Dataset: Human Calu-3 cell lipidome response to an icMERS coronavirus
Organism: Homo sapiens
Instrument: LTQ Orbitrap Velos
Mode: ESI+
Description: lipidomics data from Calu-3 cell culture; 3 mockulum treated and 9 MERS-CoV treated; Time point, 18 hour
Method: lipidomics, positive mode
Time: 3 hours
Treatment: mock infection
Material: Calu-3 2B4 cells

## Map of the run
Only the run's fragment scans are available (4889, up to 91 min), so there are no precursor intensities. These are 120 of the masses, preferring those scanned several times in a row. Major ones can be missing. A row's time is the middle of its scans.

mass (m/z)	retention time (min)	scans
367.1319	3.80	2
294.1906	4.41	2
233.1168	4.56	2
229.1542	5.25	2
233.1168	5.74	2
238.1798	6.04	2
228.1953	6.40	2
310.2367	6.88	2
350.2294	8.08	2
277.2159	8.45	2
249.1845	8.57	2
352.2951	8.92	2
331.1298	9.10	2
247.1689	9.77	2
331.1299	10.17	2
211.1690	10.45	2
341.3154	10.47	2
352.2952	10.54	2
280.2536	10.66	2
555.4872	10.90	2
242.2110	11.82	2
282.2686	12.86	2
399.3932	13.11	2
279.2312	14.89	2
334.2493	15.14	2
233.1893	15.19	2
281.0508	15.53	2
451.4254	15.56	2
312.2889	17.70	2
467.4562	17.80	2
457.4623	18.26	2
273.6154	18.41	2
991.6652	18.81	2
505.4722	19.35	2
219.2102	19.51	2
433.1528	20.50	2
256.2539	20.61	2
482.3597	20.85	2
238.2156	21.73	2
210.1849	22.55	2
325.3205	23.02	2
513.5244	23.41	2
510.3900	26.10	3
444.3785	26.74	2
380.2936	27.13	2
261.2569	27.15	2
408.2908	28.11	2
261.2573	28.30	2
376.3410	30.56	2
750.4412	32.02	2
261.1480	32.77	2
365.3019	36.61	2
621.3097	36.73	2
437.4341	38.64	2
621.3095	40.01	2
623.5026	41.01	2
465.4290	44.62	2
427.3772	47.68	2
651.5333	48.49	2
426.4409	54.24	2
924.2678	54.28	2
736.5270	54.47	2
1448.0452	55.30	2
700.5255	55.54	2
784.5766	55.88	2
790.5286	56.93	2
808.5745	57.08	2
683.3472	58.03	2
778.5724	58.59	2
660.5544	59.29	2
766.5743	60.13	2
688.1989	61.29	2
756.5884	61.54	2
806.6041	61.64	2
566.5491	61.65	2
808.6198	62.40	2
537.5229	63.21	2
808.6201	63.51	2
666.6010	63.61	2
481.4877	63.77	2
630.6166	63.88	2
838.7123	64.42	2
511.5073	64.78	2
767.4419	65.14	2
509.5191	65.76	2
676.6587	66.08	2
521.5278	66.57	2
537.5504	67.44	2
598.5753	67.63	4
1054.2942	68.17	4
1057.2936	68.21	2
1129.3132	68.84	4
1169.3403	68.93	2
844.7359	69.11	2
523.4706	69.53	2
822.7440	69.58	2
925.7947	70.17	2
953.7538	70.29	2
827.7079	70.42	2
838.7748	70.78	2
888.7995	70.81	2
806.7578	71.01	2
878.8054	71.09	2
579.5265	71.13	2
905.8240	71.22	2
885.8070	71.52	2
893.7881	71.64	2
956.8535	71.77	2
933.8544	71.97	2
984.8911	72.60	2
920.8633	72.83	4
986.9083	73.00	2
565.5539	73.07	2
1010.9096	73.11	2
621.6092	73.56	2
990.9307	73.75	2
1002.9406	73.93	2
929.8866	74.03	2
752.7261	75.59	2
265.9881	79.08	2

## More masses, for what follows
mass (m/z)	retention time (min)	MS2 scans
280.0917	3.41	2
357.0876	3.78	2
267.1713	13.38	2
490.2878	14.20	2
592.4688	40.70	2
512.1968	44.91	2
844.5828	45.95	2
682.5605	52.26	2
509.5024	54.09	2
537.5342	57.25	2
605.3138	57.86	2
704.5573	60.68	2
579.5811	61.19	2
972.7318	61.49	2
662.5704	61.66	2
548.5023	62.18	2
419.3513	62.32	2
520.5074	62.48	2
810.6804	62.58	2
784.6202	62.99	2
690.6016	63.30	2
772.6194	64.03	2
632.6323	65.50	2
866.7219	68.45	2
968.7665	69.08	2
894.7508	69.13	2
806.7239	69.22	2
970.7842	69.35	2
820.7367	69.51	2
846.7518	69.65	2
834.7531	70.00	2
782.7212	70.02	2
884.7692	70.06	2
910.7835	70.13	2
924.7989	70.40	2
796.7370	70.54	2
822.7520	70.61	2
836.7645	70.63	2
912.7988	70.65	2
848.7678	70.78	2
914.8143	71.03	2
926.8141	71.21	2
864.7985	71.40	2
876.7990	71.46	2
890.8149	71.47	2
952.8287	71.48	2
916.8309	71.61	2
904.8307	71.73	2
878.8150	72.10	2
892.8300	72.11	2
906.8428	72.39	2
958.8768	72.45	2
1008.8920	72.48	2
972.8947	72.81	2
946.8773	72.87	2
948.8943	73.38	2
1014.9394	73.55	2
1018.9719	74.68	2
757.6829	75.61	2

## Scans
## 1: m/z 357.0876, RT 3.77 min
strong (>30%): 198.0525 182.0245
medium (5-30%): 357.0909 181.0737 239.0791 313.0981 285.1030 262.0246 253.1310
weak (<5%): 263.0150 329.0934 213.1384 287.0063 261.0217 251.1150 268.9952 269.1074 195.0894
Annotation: Likely Penicillin G, CC1(C)SC2C(NC(=O)Cc3ccccc3)C(=O)N2C1C(=O)O or a close isomer (C16H18N2O4S, [M+Na]+). Estimated probability 0.89. Class: Peptidomimetics.
Peak assignments: m/z 181.0737 C10H10N2Na+ (C6H8O4S lost) | m/z 182.0245 C6H9NNaO2S+ (C10H9NO2 lost) | m/z 198.0525 C10H9NNaO2+ (C6H9NO2S lost) | m/z 239.0791 C12H12N2NaO2+ (C4H6O2S lost) | m/z 253.1310 C14H18N2NaO+ (C2O3S lost) | m/z 285.1030 C14H18N2NaOS+ (C2O3 lost) | m/z 313.0981 C15H18N2NaO2S+ (CO2 lost) | m/z 357.0909 precursor

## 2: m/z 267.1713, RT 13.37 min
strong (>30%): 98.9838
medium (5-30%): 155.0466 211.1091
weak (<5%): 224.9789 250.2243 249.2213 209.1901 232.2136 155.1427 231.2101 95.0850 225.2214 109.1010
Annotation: Tributyl phosphate, CCCCOP(=O)(OCCCC)OCCCC; C12H27O4P, [M+H]+. No standard was run. Estimated probability 0.90. Class: Organic phosphoric acids and derivatives.
Structure candidates for C12H27O4P [M+H]+, most likely first: Tributyl phosphate, CCCCOP(=O)(OCCCC)OCCCC (90%) | none of these (10%)
Peak assignments: m/z 98.9838 H4O4P+ (C12H24 lost) | m/z 155.0466 C4H12O4P+ (C8H16 lost) | m/z 211.1091 C8H20O4P+ from *OP(=O)(OCCCC)OCCCC

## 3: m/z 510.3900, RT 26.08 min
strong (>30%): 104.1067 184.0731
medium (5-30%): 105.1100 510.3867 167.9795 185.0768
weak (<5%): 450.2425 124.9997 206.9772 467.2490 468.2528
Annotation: LPC O-18:0, C26H56NO6P, [M+H]+ (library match). Branching and the place of the chain on the backbone are not determined. Compound class: ether lysophosphatidylcholine.
Peak assignments: m/z 104.1067 C5H14NO+ | m/z 124.9997 C2H6O4P+ | m/z 184.0731 C5H15NO4P+ | m/z 510.3867 precursor

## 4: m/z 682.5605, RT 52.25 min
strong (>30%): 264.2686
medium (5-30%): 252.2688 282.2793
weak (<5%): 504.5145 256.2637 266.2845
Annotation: Likely the lipid HexCer 34:1;O2 (C40H77NO8, [M+H-H2O]+). Estimated probability 0.81.
Peak assignments: m/z 252.2688 C17H34N+ | m/z 264.2686 C18H34N+ | m/z 282.2793 C18H36NO+

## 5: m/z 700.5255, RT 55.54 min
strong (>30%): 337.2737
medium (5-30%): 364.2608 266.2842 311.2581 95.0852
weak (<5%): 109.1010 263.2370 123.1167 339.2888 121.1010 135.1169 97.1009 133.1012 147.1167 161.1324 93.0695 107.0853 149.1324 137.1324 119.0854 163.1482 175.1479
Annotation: C39H74NO7P, seen as [M+H]+: PE O-34:3. Belongs to ether phosphatidylethanolamine.
Peak assignments: m/z 93.0695 C7H9+ | m/z 95.0852 C7H11+ | m/z 97.1009 C7H13+ | m/z 107.0853 C8H11+ | m/z 109.1010 C8H13+ | m/z 119.0854 C9H11+ | m/z 121.1010 C9H13+ | m/z 123.1167 C9H15+ | m/z 133.1012 C10H13+ | m/z 135.1169 C10H15+ | m/z 137.1324 C10H17+ | m/z 147.1167 C11H15+ | m/z 149.1324 C11H17+ | m/z 161.1324 C12H17+ | m/z 163.1482 C12H19+ | m/z 175.1479 C13H19+ | m/z 263.2370 C18H31O+ | m/z 266.2842 C18H36N+ | m/z 337.2737 C21H37O3+ | m/z 364.2608 C18H39NO4P+

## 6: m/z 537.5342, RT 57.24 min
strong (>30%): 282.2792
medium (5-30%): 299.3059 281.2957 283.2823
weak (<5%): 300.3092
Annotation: [M+H]+ of C34H68N2O2; a weak lead is N-[2-(hexadecanoylamino)ethyl]hexadecanamide, CCCCCCCCCCCCCCCC(=O)NCCNC(=O)CCCCCCCCCCCCCCC or something close to it. Estimated probability 0.68. Class: Fatty Acyls.
Peak assignments: m/z 281.2957 C18H37N2+ | m/z 282.2792 C18H36NO+ | m/z 299.3059 C18H39N2O+

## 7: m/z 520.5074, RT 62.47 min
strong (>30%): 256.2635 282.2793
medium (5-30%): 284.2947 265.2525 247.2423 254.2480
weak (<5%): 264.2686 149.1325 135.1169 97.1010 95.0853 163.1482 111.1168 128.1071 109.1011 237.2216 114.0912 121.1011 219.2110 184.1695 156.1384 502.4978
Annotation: [M+H]+ of C34H65NO2; a weak lead is N-hexadecanoyloctadec-9-enamide, CCCCCCCCC=CCCCCCCCC(=O)NC(=O)CCCCCCCCCCCCCCC or something close to it. Estimated probability 0.61. Class: Fatty Acyls.
Peak assignments: m/z 247.2423 C18H31+ | m/z 254.2480 C16H32NO+ | m/z 256.2635 C16H34NO+ | m/z 265.2525 C18H33O+ | m/z 282.2793 C18H36NO+ | m/z 284.2947 C18H38NO+

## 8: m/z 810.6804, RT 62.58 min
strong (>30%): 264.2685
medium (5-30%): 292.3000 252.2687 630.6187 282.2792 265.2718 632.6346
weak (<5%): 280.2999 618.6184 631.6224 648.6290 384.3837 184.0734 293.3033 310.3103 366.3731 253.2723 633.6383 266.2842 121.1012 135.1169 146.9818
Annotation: The fragments point to hexosylceramide: HexCer 18:1;O2/24:1, C48H91NO8, [M+H]+.
Peak assignments: m/z 252.2687 C17H34N+ | m/z 264.2685 C18H34N+ | m/z 280.2999 C19H38N+ | m/z 282.2792 C18H36NO+ | m/z 292.3000 C20H38N+ | m/z 630.6187 C42H80NO2+ (C6H12O6 lost) | m/z 632.6346 C42H82NO2+ (C6H10O6 lost)

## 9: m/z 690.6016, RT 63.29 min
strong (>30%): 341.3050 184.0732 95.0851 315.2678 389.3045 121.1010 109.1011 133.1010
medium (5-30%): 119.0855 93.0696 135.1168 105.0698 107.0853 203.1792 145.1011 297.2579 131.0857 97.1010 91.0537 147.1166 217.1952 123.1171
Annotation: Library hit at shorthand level: DG 18:0_22:4 | C43H76O5 | [M+NH4]+. Double-bond positions are not determined. Class: diacylglycerol.
Peak assignments: m/z 91.0537 C7H7+ | m/z 93.0696 C7H9+ | m/z 95.0851 C7H11+ | m/z 97.1010 C7H13+ | m/z 105.0698 C8H9+ | m/z 107.0853 C8H11+ | m/z 109.1011 C8H13+ | m/z 119.0855 C9H11+ | m/z 121.1010 C9H13+ | m/z 123.1171 C9H15+ | m/z 131.0857 C10H11+ | m/z 133.1010 C10H13+ | m/z 135.1168 C10H15+ | m/z 145.1011 C11H13+ | m/z 147.1166 C11H15+ | m/z 203.1792 C15H23+ | m/z 217.1952 C16H25+ | m/z 297.2579 C22H33+ | m/z 315.2678 C22H35O+ | m/z 341.3050 C21H41O3+ | m/z 389.3045 C25H41O3+

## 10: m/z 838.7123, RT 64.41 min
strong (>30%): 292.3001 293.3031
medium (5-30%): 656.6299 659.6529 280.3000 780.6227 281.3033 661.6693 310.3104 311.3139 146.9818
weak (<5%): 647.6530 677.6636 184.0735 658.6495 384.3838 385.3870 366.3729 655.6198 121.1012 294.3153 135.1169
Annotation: Tentatively the lipid HexCer 44:2;O2 (C50H95NO8, [M+H]+). Estimated probability 0.58.
Peak assignments: m/z 280.3000 C19H38N+ | m/z 292.3001 C20H38N+ | m/z 310.3104 C20H40NO+

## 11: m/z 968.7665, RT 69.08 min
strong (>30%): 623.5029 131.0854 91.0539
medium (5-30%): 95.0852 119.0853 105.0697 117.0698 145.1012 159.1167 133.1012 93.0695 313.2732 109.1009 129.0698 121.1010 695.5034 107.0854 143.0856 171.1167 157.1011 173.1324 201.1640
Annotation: triacylglycerol; TG 60:12; C63H98O6; [M+NH4]+. Only the total of carbons and double bonds is known.
Peak assignments: m/z 91.0539 C7H7+ | m/z 93.0695 C7H9+ | m/z 95.0852 C7H11+ | m/z 105.0697 C8H9+ | m/z 107.0854 C8H11+ | m/z 109.1009 C8H13+ | m/z 117.0698 C9H9+ | m/z 119.0853 C9H11+ | m/z 121.1010 C9H13+ | m/z 129.0698 C10H9+ | m/z 131.0854 C10H11+ | m/z 133.1012 C10H13+ | m/z 143.0856 C11H11+ | m/z 145.1012 C11H13+ | m/z 157.1011 C12H13+ | m/z 159.1167 C12H15+ | m/z 171.1167 C13H15+ | m/z 173.1324 C13H17+ | m/z 201.1640 C15H21+ | m/z 313.2732 C19H37O3+ | m/z 623.5029 C41H67O4+ | m/z 695.5034 C47H67O4+

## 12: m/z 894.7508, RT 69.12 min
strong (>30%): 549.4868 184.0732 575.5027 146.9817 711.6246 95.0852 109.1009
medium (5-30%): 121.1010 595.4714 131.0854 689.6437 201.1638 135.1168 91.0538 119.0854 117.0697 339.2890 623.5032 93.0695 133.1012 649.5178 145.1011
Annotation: Lipid: TG 54:7 (C57H96O6, [M+NH4]+).
Peak assignments: m/z 91.0538 C7H7+ | m/z 93.0695 C7H9+ | m/z 95.0852 C7H11+ | m/z 109.1009 C8H13+ | m/z 117.0697 C9H9+ | m/z 119.0854 C9H11+ | m/z 121.1010 C9H13+ | m/z 131.0854 C10H11+ | m/z 133.1012 C10H13+ | m/z 135.1168 C10H15+ | m/z 145.1011 C11H13+ | m/z 201.1638 C15H21+ | m/z 339.2890 C21H39O3+ | m/z 549.4868 C35H65O4+ | m/z 575.5027 C37H67O4+ | m/z 595.4714 C39H63O4+ | m/z 623.5032 C41H67O4+ | m/z 649.5178 C43H69O4+ | m/z 689.6437 C45H85O4+

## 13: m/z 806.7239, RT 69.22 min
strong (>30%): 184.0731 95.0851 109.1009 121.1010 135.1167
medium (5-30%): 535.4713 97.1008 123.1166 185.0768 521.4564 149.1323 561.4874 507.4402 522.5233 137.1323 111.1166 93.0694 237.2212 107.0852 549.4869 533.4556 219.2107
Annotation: [M+NH4]+ of TG 47:2, C50H92O6 (rule-based lipid annotation).
Peak assignments: m/z 93.0694 C7H9+ | m/z 95.0851 C7H11+ | m/z 97.1008 C7H13+ | m/z 107.0852 C8H11+ | m/z 109.1009 C8H13+ | m/z 111.1166 C8H15+ | m/z 121.1010 C9H13+ | m/z 123.1166 C9H15+ | m/z 135.1167 C10H15+ | m/z 137.1323 C10H17+ | m/z 149.1323 C11H17+ | m/z 219.2107 C16H27+ | m/z 237.2212 C16H29O+ | m/z 507.4402 C32H59O4+ | m/z 521.4564 C33H61O4+ | m/z 522.5233 C34H68NO2+ | m/z 533.4556 C34H61O4+ | m/z 535.4713 C34H63O4+ | m/z 549.4869 C35H65O4+ | m/z 561.4874 C36H65O4+

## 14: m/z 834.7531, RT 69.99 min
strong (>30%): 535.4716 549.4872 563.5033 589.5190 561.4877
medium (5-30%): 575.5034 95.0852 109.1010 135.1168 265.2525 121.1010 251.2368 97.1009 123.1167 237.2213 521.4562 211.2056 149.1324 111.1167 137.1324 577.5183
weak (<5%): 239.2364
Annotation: Lipid: TG 49:2 (C52H96O6, [M+NH4]+).
Peak assignments: m/z 95.0852 C7H11+ | m/z 97.1009 C7H13+ | m/z 109.1010 C8H13+ | m/z 111.1167 C8H15+ | m/z 121.1010 C9H13+ | m/z 123.1167 C9H15+ | m/z 135.1168 C10H15+ | m/z 137.1324 C10H17+ | m/z 149.1324 C11H17+ | m/z 211.2056 C14H27O+ | m/z 237.2213 C16H29O+ | m/z 239.2364 C16H31O+ | m/z 251.2368 C17H31O+ | m/z 265.2525 C18H33O+ | m/z 521.4562 C33H61O4+ | m/z 535.4716 C34H63O4+ | m/z 549.4872 C35H65O4+ | m/z 561.4877 C36H65O4+ | m/z 563.5033 C36H67O4+ | m/z 575.5034 C37H67O4+ | m/z 577.5183 C37H69O4+ | m/z 589.5190 C38H69O4+

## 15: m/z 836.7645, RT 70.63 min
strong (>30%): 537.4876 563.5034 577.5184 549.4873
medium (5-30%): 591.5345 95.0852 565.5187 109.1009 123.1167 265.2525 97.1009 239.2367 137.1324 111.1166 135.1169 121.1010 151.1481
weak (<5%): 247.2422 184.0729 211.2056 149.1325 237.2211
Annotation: Level 3: TG 49:1 | C52H98O6 | [M+NH4]+. Only the total of carbons and double bonds is known.
Peak assignments: m/z 95.0852 C7H11+ | m/z 97.1009 C7H13+ | m/z 109.1009 C8H13+ | m/z 111.1166 C8H15+ | m/z 121.1010 C9H13+ | m/z 123.1167 C9H15+ | m/z 135.1169 C10H15+ | m/z 137.1324 C10H17+ | m/z 151.1481 C11H19+ | m/z 239.2367 C16H31O+ | m/z 247.2422 C18H31+ | m/z 265.2525 C18H33O+ | m/z 537.4876 C34H65O4+ | m/z 549.4873 C35H65O4+ | m/z 563.5034 C36H67O4+ | m/z 565.5187 C36H69O4+ | m/z 577.5184 C37H69O4+ | m/z 591.5345 C38H71O4+

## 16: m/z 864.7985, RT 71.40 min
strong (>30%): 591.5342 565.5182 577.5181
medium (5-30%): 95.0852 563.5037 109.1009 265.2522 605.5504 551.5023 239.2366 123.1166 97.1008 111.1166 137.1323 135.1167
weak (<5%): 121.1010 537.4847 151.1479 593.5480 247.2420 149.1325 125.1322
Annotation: triacylglycerol; TG 51:1; C54H102O6; [M+NH4]+.
Peak assignments: m/z 95.0852 C7H11+ | m/z 97.1008 C7H13+ | m/z 109.1009 C8H13+ | m/z 111.1166 C8H15+ | m/z 121.1010 C9H13+ | m/z 123.1166 C9H15+ | m/z 135.1167 C10H15+ | m/z 137.1323 C10H17+ | m/z 239.2366 C16H31O+ | m/z 265.2522 C18H33O+ | m/z 551.5023 C35H67O4+ | m/z 563.5037 C36H67O4+ | m/z 565.5182 C36H69O4+ | m/z 577.5181 C37H69O4+ | m/z 591.5342 C38H71O4+ | m/z 605.5504 C39H73O4+

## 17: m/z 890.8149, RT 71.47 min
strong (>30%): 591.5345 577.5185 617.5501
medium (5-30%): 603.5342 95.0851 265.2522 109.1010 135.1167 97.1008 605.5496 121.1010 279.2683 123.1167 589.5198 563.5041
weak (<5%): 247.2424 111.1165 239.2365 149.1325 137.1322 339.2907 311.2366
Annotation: Lipid: TG 53:2 (C56H104O6, [M+NH4]+).
Peak assignments: m/z 95.0851 C7H11+ | m/z 97.1008 C7H13+ | m/z 109.1010 C8H13+ | m/z 111.1165 C8H15+ | m/z 121.1010 C9H13+ | m/z 123.1167 C9H15+ | m/z 135.1167 C10H15+ | m/z 239.2365 C16H31O+ | m/z 247.2424 C18H31+ | m/z 265.2522 C18H33O+ | m/z 279.2683 C19H35O+ | m/z 563.5041 C36H67O4+ | m/z 577.5185 C37H69O4+ | m/z 589.5198 C38H69O4+ | m/z 591.5345 C38H71O4+ | m/z 603.5342 C39H71O4+ | m/z 605.5496 C39H73O4+ | m/z 617.5501 C40H73O4+

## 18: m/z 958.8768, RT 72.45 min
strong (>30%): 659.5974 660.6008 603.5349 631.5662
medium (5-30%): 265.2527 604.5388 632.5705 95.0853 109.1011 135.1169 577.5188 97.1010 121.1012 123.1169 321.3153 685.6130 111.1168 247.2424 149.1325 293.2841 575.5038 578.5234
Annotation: triacylglycerol; TG 58:3; C61H112O6; [M+NH4]+.
Peak assignments: m/z 95.0853 C7H11+ | m/z 97.1010 C7H13+ | m/z 109.1011 C8H13+ | m/z 111.1168 C8H15+ | m/z 121.1012 C9H13+ | m/z 123.1169 C9H15+ | m/z 135.1169 C10H15+ | m/z 149.1325 C11H17+ | m/z 247.2424 C18H31+ | m/z 265.2527 C18H33O+ | m/z 293.2841 C20H37O+ | m/z 321.3153 C22H41O+ | m/z 575.5038 C37H67O4+ | m/z 577.5188 C37H69O4+ | m/z 603.5349 C39H71O4+ | m/z 631.5662 C41H75O4+ | m/z 659.5974 C43H79O4+ | m/z 685.6130 C45H81O4+

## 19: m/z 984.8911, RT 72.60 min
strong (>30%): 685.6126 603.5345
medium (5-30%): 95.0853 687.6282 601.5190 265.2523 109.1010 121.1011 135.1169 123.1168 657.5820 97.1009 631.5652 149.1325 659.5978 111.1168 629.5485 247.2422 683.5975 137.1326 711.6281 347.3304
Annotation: [M+NH4]+ of TG 60:4, C63H114O6 (rule-based lipid annotation).
Peak assignments: m/z 95.0853 C7H11+ | m/z 97.1009 C7H13+ | m/z 109.1010 C8H13+ | m/z 111.1168 C8H15+ | m/z 121.1011 C9H13+ | m/z 123.1168 C9H15+ | m/z 135.1169 C10H15+ | m/z 137.1326 C10H17+ | m/z 149.1325 C11H17+ | m/z 247.2422 C18H31+ | m/z 265.2523 C18H33O+ | m/z 347.3304 C24H43O+ | m/z 601.5190 C39H69O4+ | m/z 603.5345 C39H71O4+ | m/z 629.5485 C41H73O4+ | m/z 631.5652 C41H75O4+ | m/z 657.5820 C43H77O4+ | m/z 659.5978 C43H79O4+ | m/z 683.5975 C45H79O4+ | m/z 685.6126 C45H81O4+ | m/z 687.6282 C45H83O4+ | m/z 711.6281 C47H83O4+

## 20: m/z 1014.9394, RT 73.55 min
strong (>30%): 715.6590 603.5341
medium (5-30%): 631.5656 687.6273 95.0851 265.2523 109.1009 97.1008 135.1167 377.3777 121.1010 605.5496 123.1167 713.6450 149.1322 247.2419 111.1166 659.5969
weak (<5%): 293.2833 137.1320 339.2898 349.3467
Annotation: triacylglycerol; TG 62:3; C65H120O6; [M+NH4]+. Only the total of carbons and double bonds is known.
Peak assignments: m/z 95.0851 C7H11+ | m/z 97.1008 C7H13+ | m/z 109.1009 C8H13+ | m/z 111.1166 C8H15+ | m/z 121.1010 C9H13+ | m/z 123.1167 C9H15+ | m/z 135.1167 C10H15+ | m/z 137.1320 C10H17+ | m/z 149.1322 C11H17+ | m/z 247.2419 C18H31+ | m/z 265.2523 C18H33O+ | m/z 293.2833 C20H37O+ | m/z 339.2898 C21H39O3+ | m/z 349.3467 C24H45O+ | m/z 377.3777 C26H49O+ | m/z 603.5341 C39H71O4+ | m/z 605.5496 C39H73O4+ | m/z 631.5656 C41H75O4+ | m/z 659.5969 C43H79O4+ | m/z 687.6273 C45H83O4+ | m/z 713.6450 C47H85O4+ | m/z 715.6590 C47H87O4+

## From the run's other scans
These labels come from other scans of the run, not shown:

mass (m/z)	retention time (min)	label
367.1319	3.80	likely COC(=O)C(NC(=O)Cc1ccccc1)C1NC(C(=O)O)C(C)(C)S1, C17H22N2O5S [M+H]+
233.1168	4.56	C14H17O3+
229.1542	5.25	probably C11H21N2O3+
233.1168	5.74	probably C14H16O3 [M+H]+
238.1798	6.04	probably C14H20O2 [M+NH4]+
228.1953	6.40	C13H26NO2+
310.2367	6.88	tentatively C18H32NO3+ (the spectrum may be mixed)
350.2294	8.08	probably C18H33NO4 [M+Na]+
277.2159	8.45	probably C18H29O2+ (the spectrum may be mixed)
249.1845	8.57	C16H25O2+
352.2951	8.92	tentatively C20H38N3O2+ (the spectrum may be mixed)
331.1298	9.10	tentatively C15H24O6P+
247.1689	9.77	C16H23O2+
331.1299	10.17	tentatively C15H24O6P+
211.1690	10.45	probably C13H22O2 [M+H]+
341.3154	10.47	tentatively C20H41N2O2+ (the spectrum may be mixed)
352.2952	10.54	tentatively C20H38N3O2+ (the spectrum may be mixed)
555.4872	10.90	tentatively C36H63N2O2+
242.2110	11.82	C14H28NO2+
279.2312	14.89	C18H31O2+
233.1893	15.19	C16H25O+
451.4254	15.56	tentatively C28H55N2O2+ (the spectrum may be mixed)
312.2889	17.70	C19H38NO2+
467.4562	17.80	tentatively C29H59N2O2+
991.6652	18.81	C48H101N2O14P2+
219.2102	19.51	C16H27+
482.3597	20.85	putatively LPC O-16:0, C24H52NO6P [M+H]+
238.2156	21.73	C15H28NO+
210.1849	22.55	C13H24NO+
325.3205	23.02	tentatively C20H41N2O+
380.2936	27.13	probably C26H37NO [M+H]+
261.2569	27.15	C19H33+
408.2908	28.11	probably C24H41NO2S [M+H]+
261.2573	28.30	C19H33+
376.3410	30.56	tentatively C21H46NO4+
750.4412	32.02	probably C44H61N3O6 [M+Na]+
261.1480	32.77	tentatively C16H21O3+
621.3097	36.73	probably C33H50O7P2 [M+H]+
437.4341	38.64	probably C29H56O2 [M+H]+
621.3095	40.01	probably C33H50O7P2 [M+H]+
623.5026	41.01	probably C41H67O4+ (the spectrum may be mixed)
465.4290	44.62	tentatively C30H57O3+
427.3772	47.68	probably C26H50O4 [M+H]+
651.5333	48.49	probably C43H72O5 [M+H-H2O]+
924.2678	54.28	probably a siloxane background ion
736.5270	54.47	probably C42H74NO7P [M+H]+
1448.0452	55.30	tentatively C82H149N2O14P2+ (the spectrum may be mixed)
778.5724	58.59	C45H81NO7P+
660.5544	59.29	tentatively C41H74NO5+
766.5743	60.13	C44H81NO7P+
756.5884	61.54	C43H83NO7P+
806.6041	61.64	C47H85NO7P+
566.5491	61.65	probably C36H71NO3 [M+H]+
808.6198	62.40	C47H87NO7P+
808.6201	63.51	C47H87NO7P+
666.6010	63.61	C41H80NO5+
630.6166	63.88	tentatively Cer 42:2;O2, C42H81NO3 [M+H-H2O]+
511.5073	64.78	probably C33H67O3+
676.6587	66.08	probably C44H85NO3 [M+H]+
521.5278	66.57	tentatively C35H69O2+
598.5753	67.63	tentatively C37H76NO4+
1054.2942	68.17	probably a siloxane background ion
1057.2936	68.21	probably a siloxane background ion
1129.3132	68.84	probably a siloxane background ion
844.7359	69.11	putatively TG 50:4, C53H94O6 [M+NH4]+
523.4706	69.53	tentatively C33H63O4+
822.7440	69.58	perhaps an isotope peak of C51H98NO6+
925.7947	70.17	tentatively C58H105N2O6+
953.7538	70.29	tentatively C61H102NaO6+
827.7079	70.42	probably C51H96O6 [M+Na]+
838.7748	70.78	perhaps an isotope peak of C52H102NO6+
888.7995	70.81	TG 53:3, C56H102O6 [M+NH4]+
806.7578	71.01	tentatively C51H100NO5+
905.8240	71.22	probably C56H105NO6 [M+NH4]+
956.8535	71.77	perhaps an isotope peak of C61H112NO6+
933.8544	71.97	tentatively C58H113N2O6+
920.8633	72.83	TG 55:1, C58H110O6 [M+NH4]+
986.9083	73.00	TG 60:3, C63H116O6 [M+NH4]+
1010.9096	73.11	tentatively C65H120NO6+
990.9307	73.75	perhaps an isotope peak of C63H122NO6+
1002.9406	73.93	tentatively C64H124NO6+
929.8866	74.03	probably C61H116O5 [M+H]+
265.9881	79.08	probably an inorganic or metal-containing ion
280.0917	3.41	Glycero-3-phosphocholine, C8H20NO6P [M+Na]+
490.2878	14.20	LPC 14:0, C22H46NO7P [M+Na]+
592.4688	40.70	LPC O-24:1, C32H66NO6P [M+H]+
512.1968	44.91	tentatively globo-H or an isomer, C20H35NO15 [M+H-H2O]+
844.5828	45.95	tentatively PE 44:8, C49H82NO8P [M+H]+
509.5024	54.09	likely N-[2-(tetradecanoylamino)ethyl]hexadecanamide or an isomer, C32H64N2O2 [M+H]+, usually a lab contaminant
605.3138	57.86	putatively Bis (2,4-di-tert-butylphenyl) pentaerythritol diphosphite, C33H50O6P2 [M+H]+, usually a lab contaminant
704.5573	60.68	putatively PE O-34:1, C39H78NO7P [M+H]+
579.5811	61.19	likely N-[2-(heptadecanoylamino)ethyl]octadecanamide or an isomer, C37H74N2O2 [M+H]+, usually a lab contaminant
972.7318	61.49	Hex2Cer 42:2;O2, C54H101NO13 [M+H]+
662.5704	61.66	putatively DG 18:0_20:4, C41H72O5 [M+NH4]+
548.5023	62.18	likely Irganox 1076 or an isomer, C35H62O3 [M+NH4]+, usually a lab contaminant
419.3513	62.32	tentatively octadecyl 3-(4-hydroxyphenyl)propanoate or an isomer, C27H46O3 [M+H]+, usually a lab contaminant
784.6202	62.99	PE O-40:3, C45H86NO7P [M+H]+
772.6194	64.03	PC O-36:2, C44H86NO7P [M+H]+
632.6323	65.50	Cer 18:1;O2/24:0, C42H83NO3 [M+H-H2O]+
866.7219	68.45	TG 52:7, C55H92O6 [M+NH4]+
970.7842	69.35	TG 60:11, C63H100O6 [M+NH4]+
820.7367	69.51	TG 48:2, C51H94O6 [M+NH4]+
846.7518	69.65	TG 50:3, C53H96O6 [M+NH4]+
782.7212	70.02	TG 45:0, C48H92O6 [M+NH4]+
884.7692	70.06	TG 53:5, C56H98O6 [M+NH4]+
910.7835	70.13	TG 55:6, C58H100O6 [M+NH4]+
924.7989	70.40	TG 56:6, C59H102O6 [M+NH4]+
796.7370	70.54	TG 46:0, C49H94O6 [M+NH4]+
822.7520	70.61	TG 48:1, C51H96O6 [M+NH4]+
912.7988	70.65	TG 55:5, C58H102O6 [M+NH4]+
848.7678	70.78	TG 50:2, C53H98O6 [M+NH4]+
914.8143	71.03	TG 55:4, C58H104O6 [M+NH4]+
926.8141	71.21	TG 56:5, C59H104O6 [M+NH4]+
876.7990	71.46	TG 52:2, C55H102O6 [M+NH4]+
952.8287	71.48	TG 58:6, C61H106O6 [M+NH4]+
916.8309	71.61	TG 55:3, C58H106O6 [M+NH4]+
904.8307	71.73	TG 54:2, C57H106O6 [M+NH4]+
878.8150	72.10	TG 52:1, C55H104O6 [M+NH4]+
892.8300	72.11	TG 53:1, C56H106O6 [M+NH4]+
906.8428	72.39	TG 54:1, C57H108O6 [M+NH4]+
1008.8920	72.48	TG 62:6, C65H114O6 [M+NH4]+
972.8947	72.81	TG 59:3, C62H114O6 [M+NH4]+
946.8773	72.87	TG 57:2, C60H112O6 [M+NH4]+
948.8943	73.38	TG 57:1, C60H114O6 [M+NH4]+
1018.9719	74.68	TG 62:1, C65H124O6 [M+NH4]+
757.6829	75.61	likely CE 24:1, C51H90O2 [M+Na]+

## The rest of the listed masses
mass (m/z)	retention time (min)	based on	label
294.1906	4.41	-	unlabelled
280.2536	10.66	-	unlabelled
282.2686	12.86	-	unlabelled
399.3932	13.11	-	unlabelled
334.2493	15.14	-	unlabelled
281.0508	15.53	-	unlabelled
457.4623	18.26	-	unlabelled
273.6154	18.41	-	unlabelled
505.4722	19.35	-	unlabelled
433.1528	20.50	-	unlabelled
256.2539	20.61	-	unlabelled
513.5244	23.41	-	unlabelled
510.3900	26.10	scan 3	putatively LPC O-18:0, C26H56NO6P [M+H]+
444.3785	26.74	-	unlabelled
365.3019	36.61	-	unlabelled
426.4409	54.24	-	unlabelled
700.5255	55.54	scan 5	putatively PE O-34:3, C39H74NO7P [M+H]+
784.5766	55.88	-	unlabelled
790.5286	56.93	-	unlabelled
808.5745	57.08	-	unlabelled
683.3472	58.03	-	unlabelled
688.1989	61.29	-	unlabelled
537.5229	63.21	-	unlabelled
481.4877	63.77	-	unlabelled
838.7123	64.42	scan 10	tentatively HexCer 44:2;O2, C50H95NO8 [M+H]+
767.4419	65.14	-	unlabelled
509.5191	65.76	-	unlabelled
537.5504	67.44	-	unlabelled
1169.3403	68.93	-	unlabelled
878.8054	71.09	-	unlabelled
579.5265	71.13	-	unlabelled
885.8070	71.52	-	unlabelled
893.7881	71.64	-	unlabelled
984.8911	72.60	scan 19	TG 60:4, C63H114O6 [M+NH4]+
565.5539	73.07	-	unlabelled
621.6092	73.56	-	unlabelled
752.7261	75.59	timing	probably [M+NH4]+ of the molecule that gives 757.6829 (likely CE 24:1)
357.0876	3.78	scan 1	likely Penicillin G or an isomer, C16H18N2O4S [M+Na]+
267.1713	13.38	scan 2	Tributyl phosphate, C12H27O4P [M+H]+, usually a lab contaminant
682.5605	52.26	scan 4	likely HexCer 34:1;O2, C40H77NO8 [M+H-H2O]+
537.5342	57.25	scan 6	tentatively N-[2-(hexadecanoylamino)ethyl]hexadecanamide or an isomer, C34H68N2O2 [M+H]+, usually a lab contaminant
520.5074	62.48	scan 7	tentatively N-hexadecanoyloctadec-9-enamide or an isomer, C34H65NO2 [M+H]+, usually a lab contaminant
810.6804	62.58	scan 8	HexCer 18:1;O2/24:1, C48H91NO8 [M+H]+
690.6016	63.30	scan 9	putatively DG 18:0_22:4, C43H76O5 [M+NH4]+
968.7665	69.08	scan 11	TG 60:12, C63H98O6 [M+NH4]+
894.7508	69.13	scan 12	TG 54:7, C57H96O6 [M+NH4]+
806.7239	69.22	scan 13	TG 47:2, C50H92O6 [M+NH4]+
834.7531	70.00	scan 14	TG 49:2, C52H96O6 [M+NH4]+
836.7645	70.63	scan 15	TG 49:1, C52H98O6 [M+NH4]+
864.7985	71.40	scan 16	TG 51:1, C54H102O6 [M+NH4]+
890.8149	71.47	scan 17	TG 53:2, C56H104O6 [M+NH4]+
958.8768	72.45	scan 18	TG 58:3, C61H112O6 [M+NH4]+
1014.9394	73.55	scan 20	TG 62:3, C65H120O6 [M+NH4]+

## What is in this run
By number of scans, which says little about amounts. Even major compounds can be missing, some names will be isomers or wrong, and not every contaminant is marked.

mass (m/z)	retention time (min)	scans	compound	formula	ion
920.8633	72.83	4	TG 55:1	C58H110O6	[M+NH4]+
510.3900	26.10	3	putatively LPC O-18:0	C26H56NO6P	[M+H]+
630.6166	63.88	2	tentatively Cer 42:2;O2	C42H81NO3	[M+H-H2O]+
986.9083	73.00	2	TG 60:3	C63H116O6	[M+NH4]+
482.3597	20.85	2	putatively LPC O-16:0	C24H52NO6P	[M+H]+
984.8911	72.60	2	TG 60:4	C63H114O6	[M+NH4]+
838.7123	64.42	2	tentatively HexCer 44:2;O2	C50H95NO8	[M+H]+
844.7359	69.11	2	putatively TG 50:4	C53H94O6	[M+NH4]+
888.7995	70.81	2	TG 53:3	C56H102O6	[M+NH4]+
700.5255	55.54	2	putatively PE O-34:3	C39H74NO7P	[M+H]+
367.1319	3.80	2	likely COC(=O)C(NC(=O)Cc1ccccc1)C1NC(C(=O)O)C(C)(C)S1	C17H22N2O5S	[M+H]+
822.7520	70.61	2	TG 48:1	C51H96O6	[M+NH4]+
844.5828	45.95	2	tentatively PE 44:8	C49H82NO8P	[M+H]+
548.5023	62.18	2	likely Irganox 1076 or an isomer, usually a lab contaminant	C35H62O3	[M+NH4]+
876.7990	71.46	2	TG 52:2	C55H102O6	[M+NH4]+
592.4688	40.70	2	LPC O-24:1	C32H66NO6P	[M+H]+
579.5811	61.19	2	likely N-[2-(heptadecanoylamino)ethyl]octadecanamide or an isomer, usually a lab contaminant	C37H74N2O2	[M+H]+
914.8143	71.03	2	TG 55:4	C58H104O6	[M+NH4]+
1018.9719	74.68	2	TG 62:1	C65H124O6	[M+NH4]+
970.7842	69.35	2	TG 60:11	C63H100O6	[M+NH4]+
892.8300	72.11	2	TG 53:1	C56H106O6	[M+NH4]+
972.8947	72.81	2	TG 59:3	C62H114O6	[M+NH4]+
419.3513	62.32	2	tentatively octadecyl 3-(4-hydroxyphenyl)propanoate or an isomer, usually a lab contaminant	C27H46O3	[M+H]+
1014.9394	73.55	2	TG 62:3	C65H120O6	[M+NH4]+
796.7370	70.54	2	TG 46:0	C49H94O6	[M+NH4]+
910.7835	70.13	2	TG 55:6	C58H100O6	[M+NH4]+
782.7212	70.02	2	TG 45:0	C48H92O6	[M+NH4]+
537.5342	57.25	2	tentatively N-[2-(hexadecanoylamino)ethyl]hexadecanamide or an isomer, usually a lab contaminant	C34H68N2O2	[M+H]+
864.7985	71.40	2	TG 51:1	C54H102O6	[M+NH4]+
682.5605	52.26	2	likely HexCer 34:1;O2	C40H77NO8	[M+H-H2O]+
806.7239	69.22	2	TG 47:2	C50H92O6	[M+NH4]+
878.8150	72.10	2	TG 52:1	C55H104O6	[M+NH4]+
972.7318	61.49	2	Hex2Cer 42:2;O2	C54H101NO13	[M+H]+
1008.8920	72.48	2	TG 62:6	C65H114O6	[M+NH4]+
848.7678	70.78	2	TG 50:2	C53H98O6	[M+NH4]+
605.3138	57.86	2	putatively Bis (2,4-di-tert-butylphenyl) pentaerythritol diphosphite, usually a lab contaminant	C33H50O6P2	[M+H]+
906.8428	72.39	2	TG 54:1	C57H108O6	[M+NH4]+
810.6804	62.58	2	HexCer 18:1;O2/24:1	C48H91NO8	[M+H]+
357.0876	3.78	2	likely Penicillin G or an isomer	C16H18N2O4S	[M+Na]+
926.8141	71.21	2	TG 56:5	C59H104O6	[M+NH4]+
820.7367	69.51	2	TG 48:2	C51H94O6	[M+NH4]+
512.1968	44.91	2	tentatively globo-H or an isomer	C20H35NO15	[M+H-H2O]+
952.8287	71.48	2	TG 58:6	C61H106O6	[M+NH4]+
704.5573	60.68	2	putatively PE O-34:1	C39H78NO7P	[M+H]+
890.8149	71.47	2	TG 53:2	C56H104O6	[M+NH4]+
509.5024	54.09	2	likely N-[2-(tetradecanoylamino)ethyl]hexadecanamide or an isomer, usually a lab contaminant	C32H64N2O2	[M+H]+
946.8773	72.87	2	TG 57:2	C60H112O6	[M+NH4]+
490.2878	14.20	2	LPC 14:0	C22H46NO7P	[M+Na]+
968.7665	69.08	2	TG 60:12	C63H98O6	[M+NH4]+
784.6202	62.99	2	PE O-40:3	C45H86NO7P	[M+H]+
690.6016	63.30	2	putatively DG 18:0_22:4	C43H76O5	[M+NH4]+
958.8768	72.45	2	TG 58:3	C61H112O6	[M+NH4]+
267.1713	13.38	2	Tributyl phosphate, usually a lab contaminant	C12H27O4P	[M+H]+
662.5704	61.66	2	putatively DG 18:0_20:4	C41H72O5	[M+NH4]+
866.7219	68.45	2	TG 52:7	C55H92O6	[M+NH4]+
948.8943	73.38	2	TG 57:1	C60H114O6	[M+NH4]+
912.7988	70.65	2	TG 55:5	C58H102O6	[M+NH4]+
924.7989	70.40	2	TG 56:6	C59H102O6	[M+NH4]+
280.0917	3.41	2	Glycero-3-phosphocholine	C8H20NO6P	[M+Na]+
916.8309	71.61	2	TG 55:3	C58H106O6	[M+NH4]+
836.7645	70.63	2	TG 49:1	C52H98O6	[M+NH4]+
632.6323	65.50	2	Cer 18:1;O2/24:0	C42H83NO3	[M+H-H2O]+
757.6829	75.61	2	likely CE 24:1	C51H90O2	[M+Na]+
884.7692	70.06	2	TG 53:5	C56H98O6	[M+NH4]+
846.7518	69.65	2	TG 50:3	C53H96O6	[M+NH4]+
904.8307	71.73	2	TG 54:2	C57H106O6	[M+NH4]+
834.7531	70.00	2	TG 49:2	C52H96O6	[M+NH4]+
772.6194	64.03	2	PC O-36:2	C44H86NO7P	[M+H]+
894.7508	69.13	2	TG 54:7	C57H96O6	[M+NH4]+
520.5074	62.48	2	tentatively N-hexadecanoyloctadec-9-enamide or an isomer, usually a lab contaminant	C34H65NO2	[M+H]+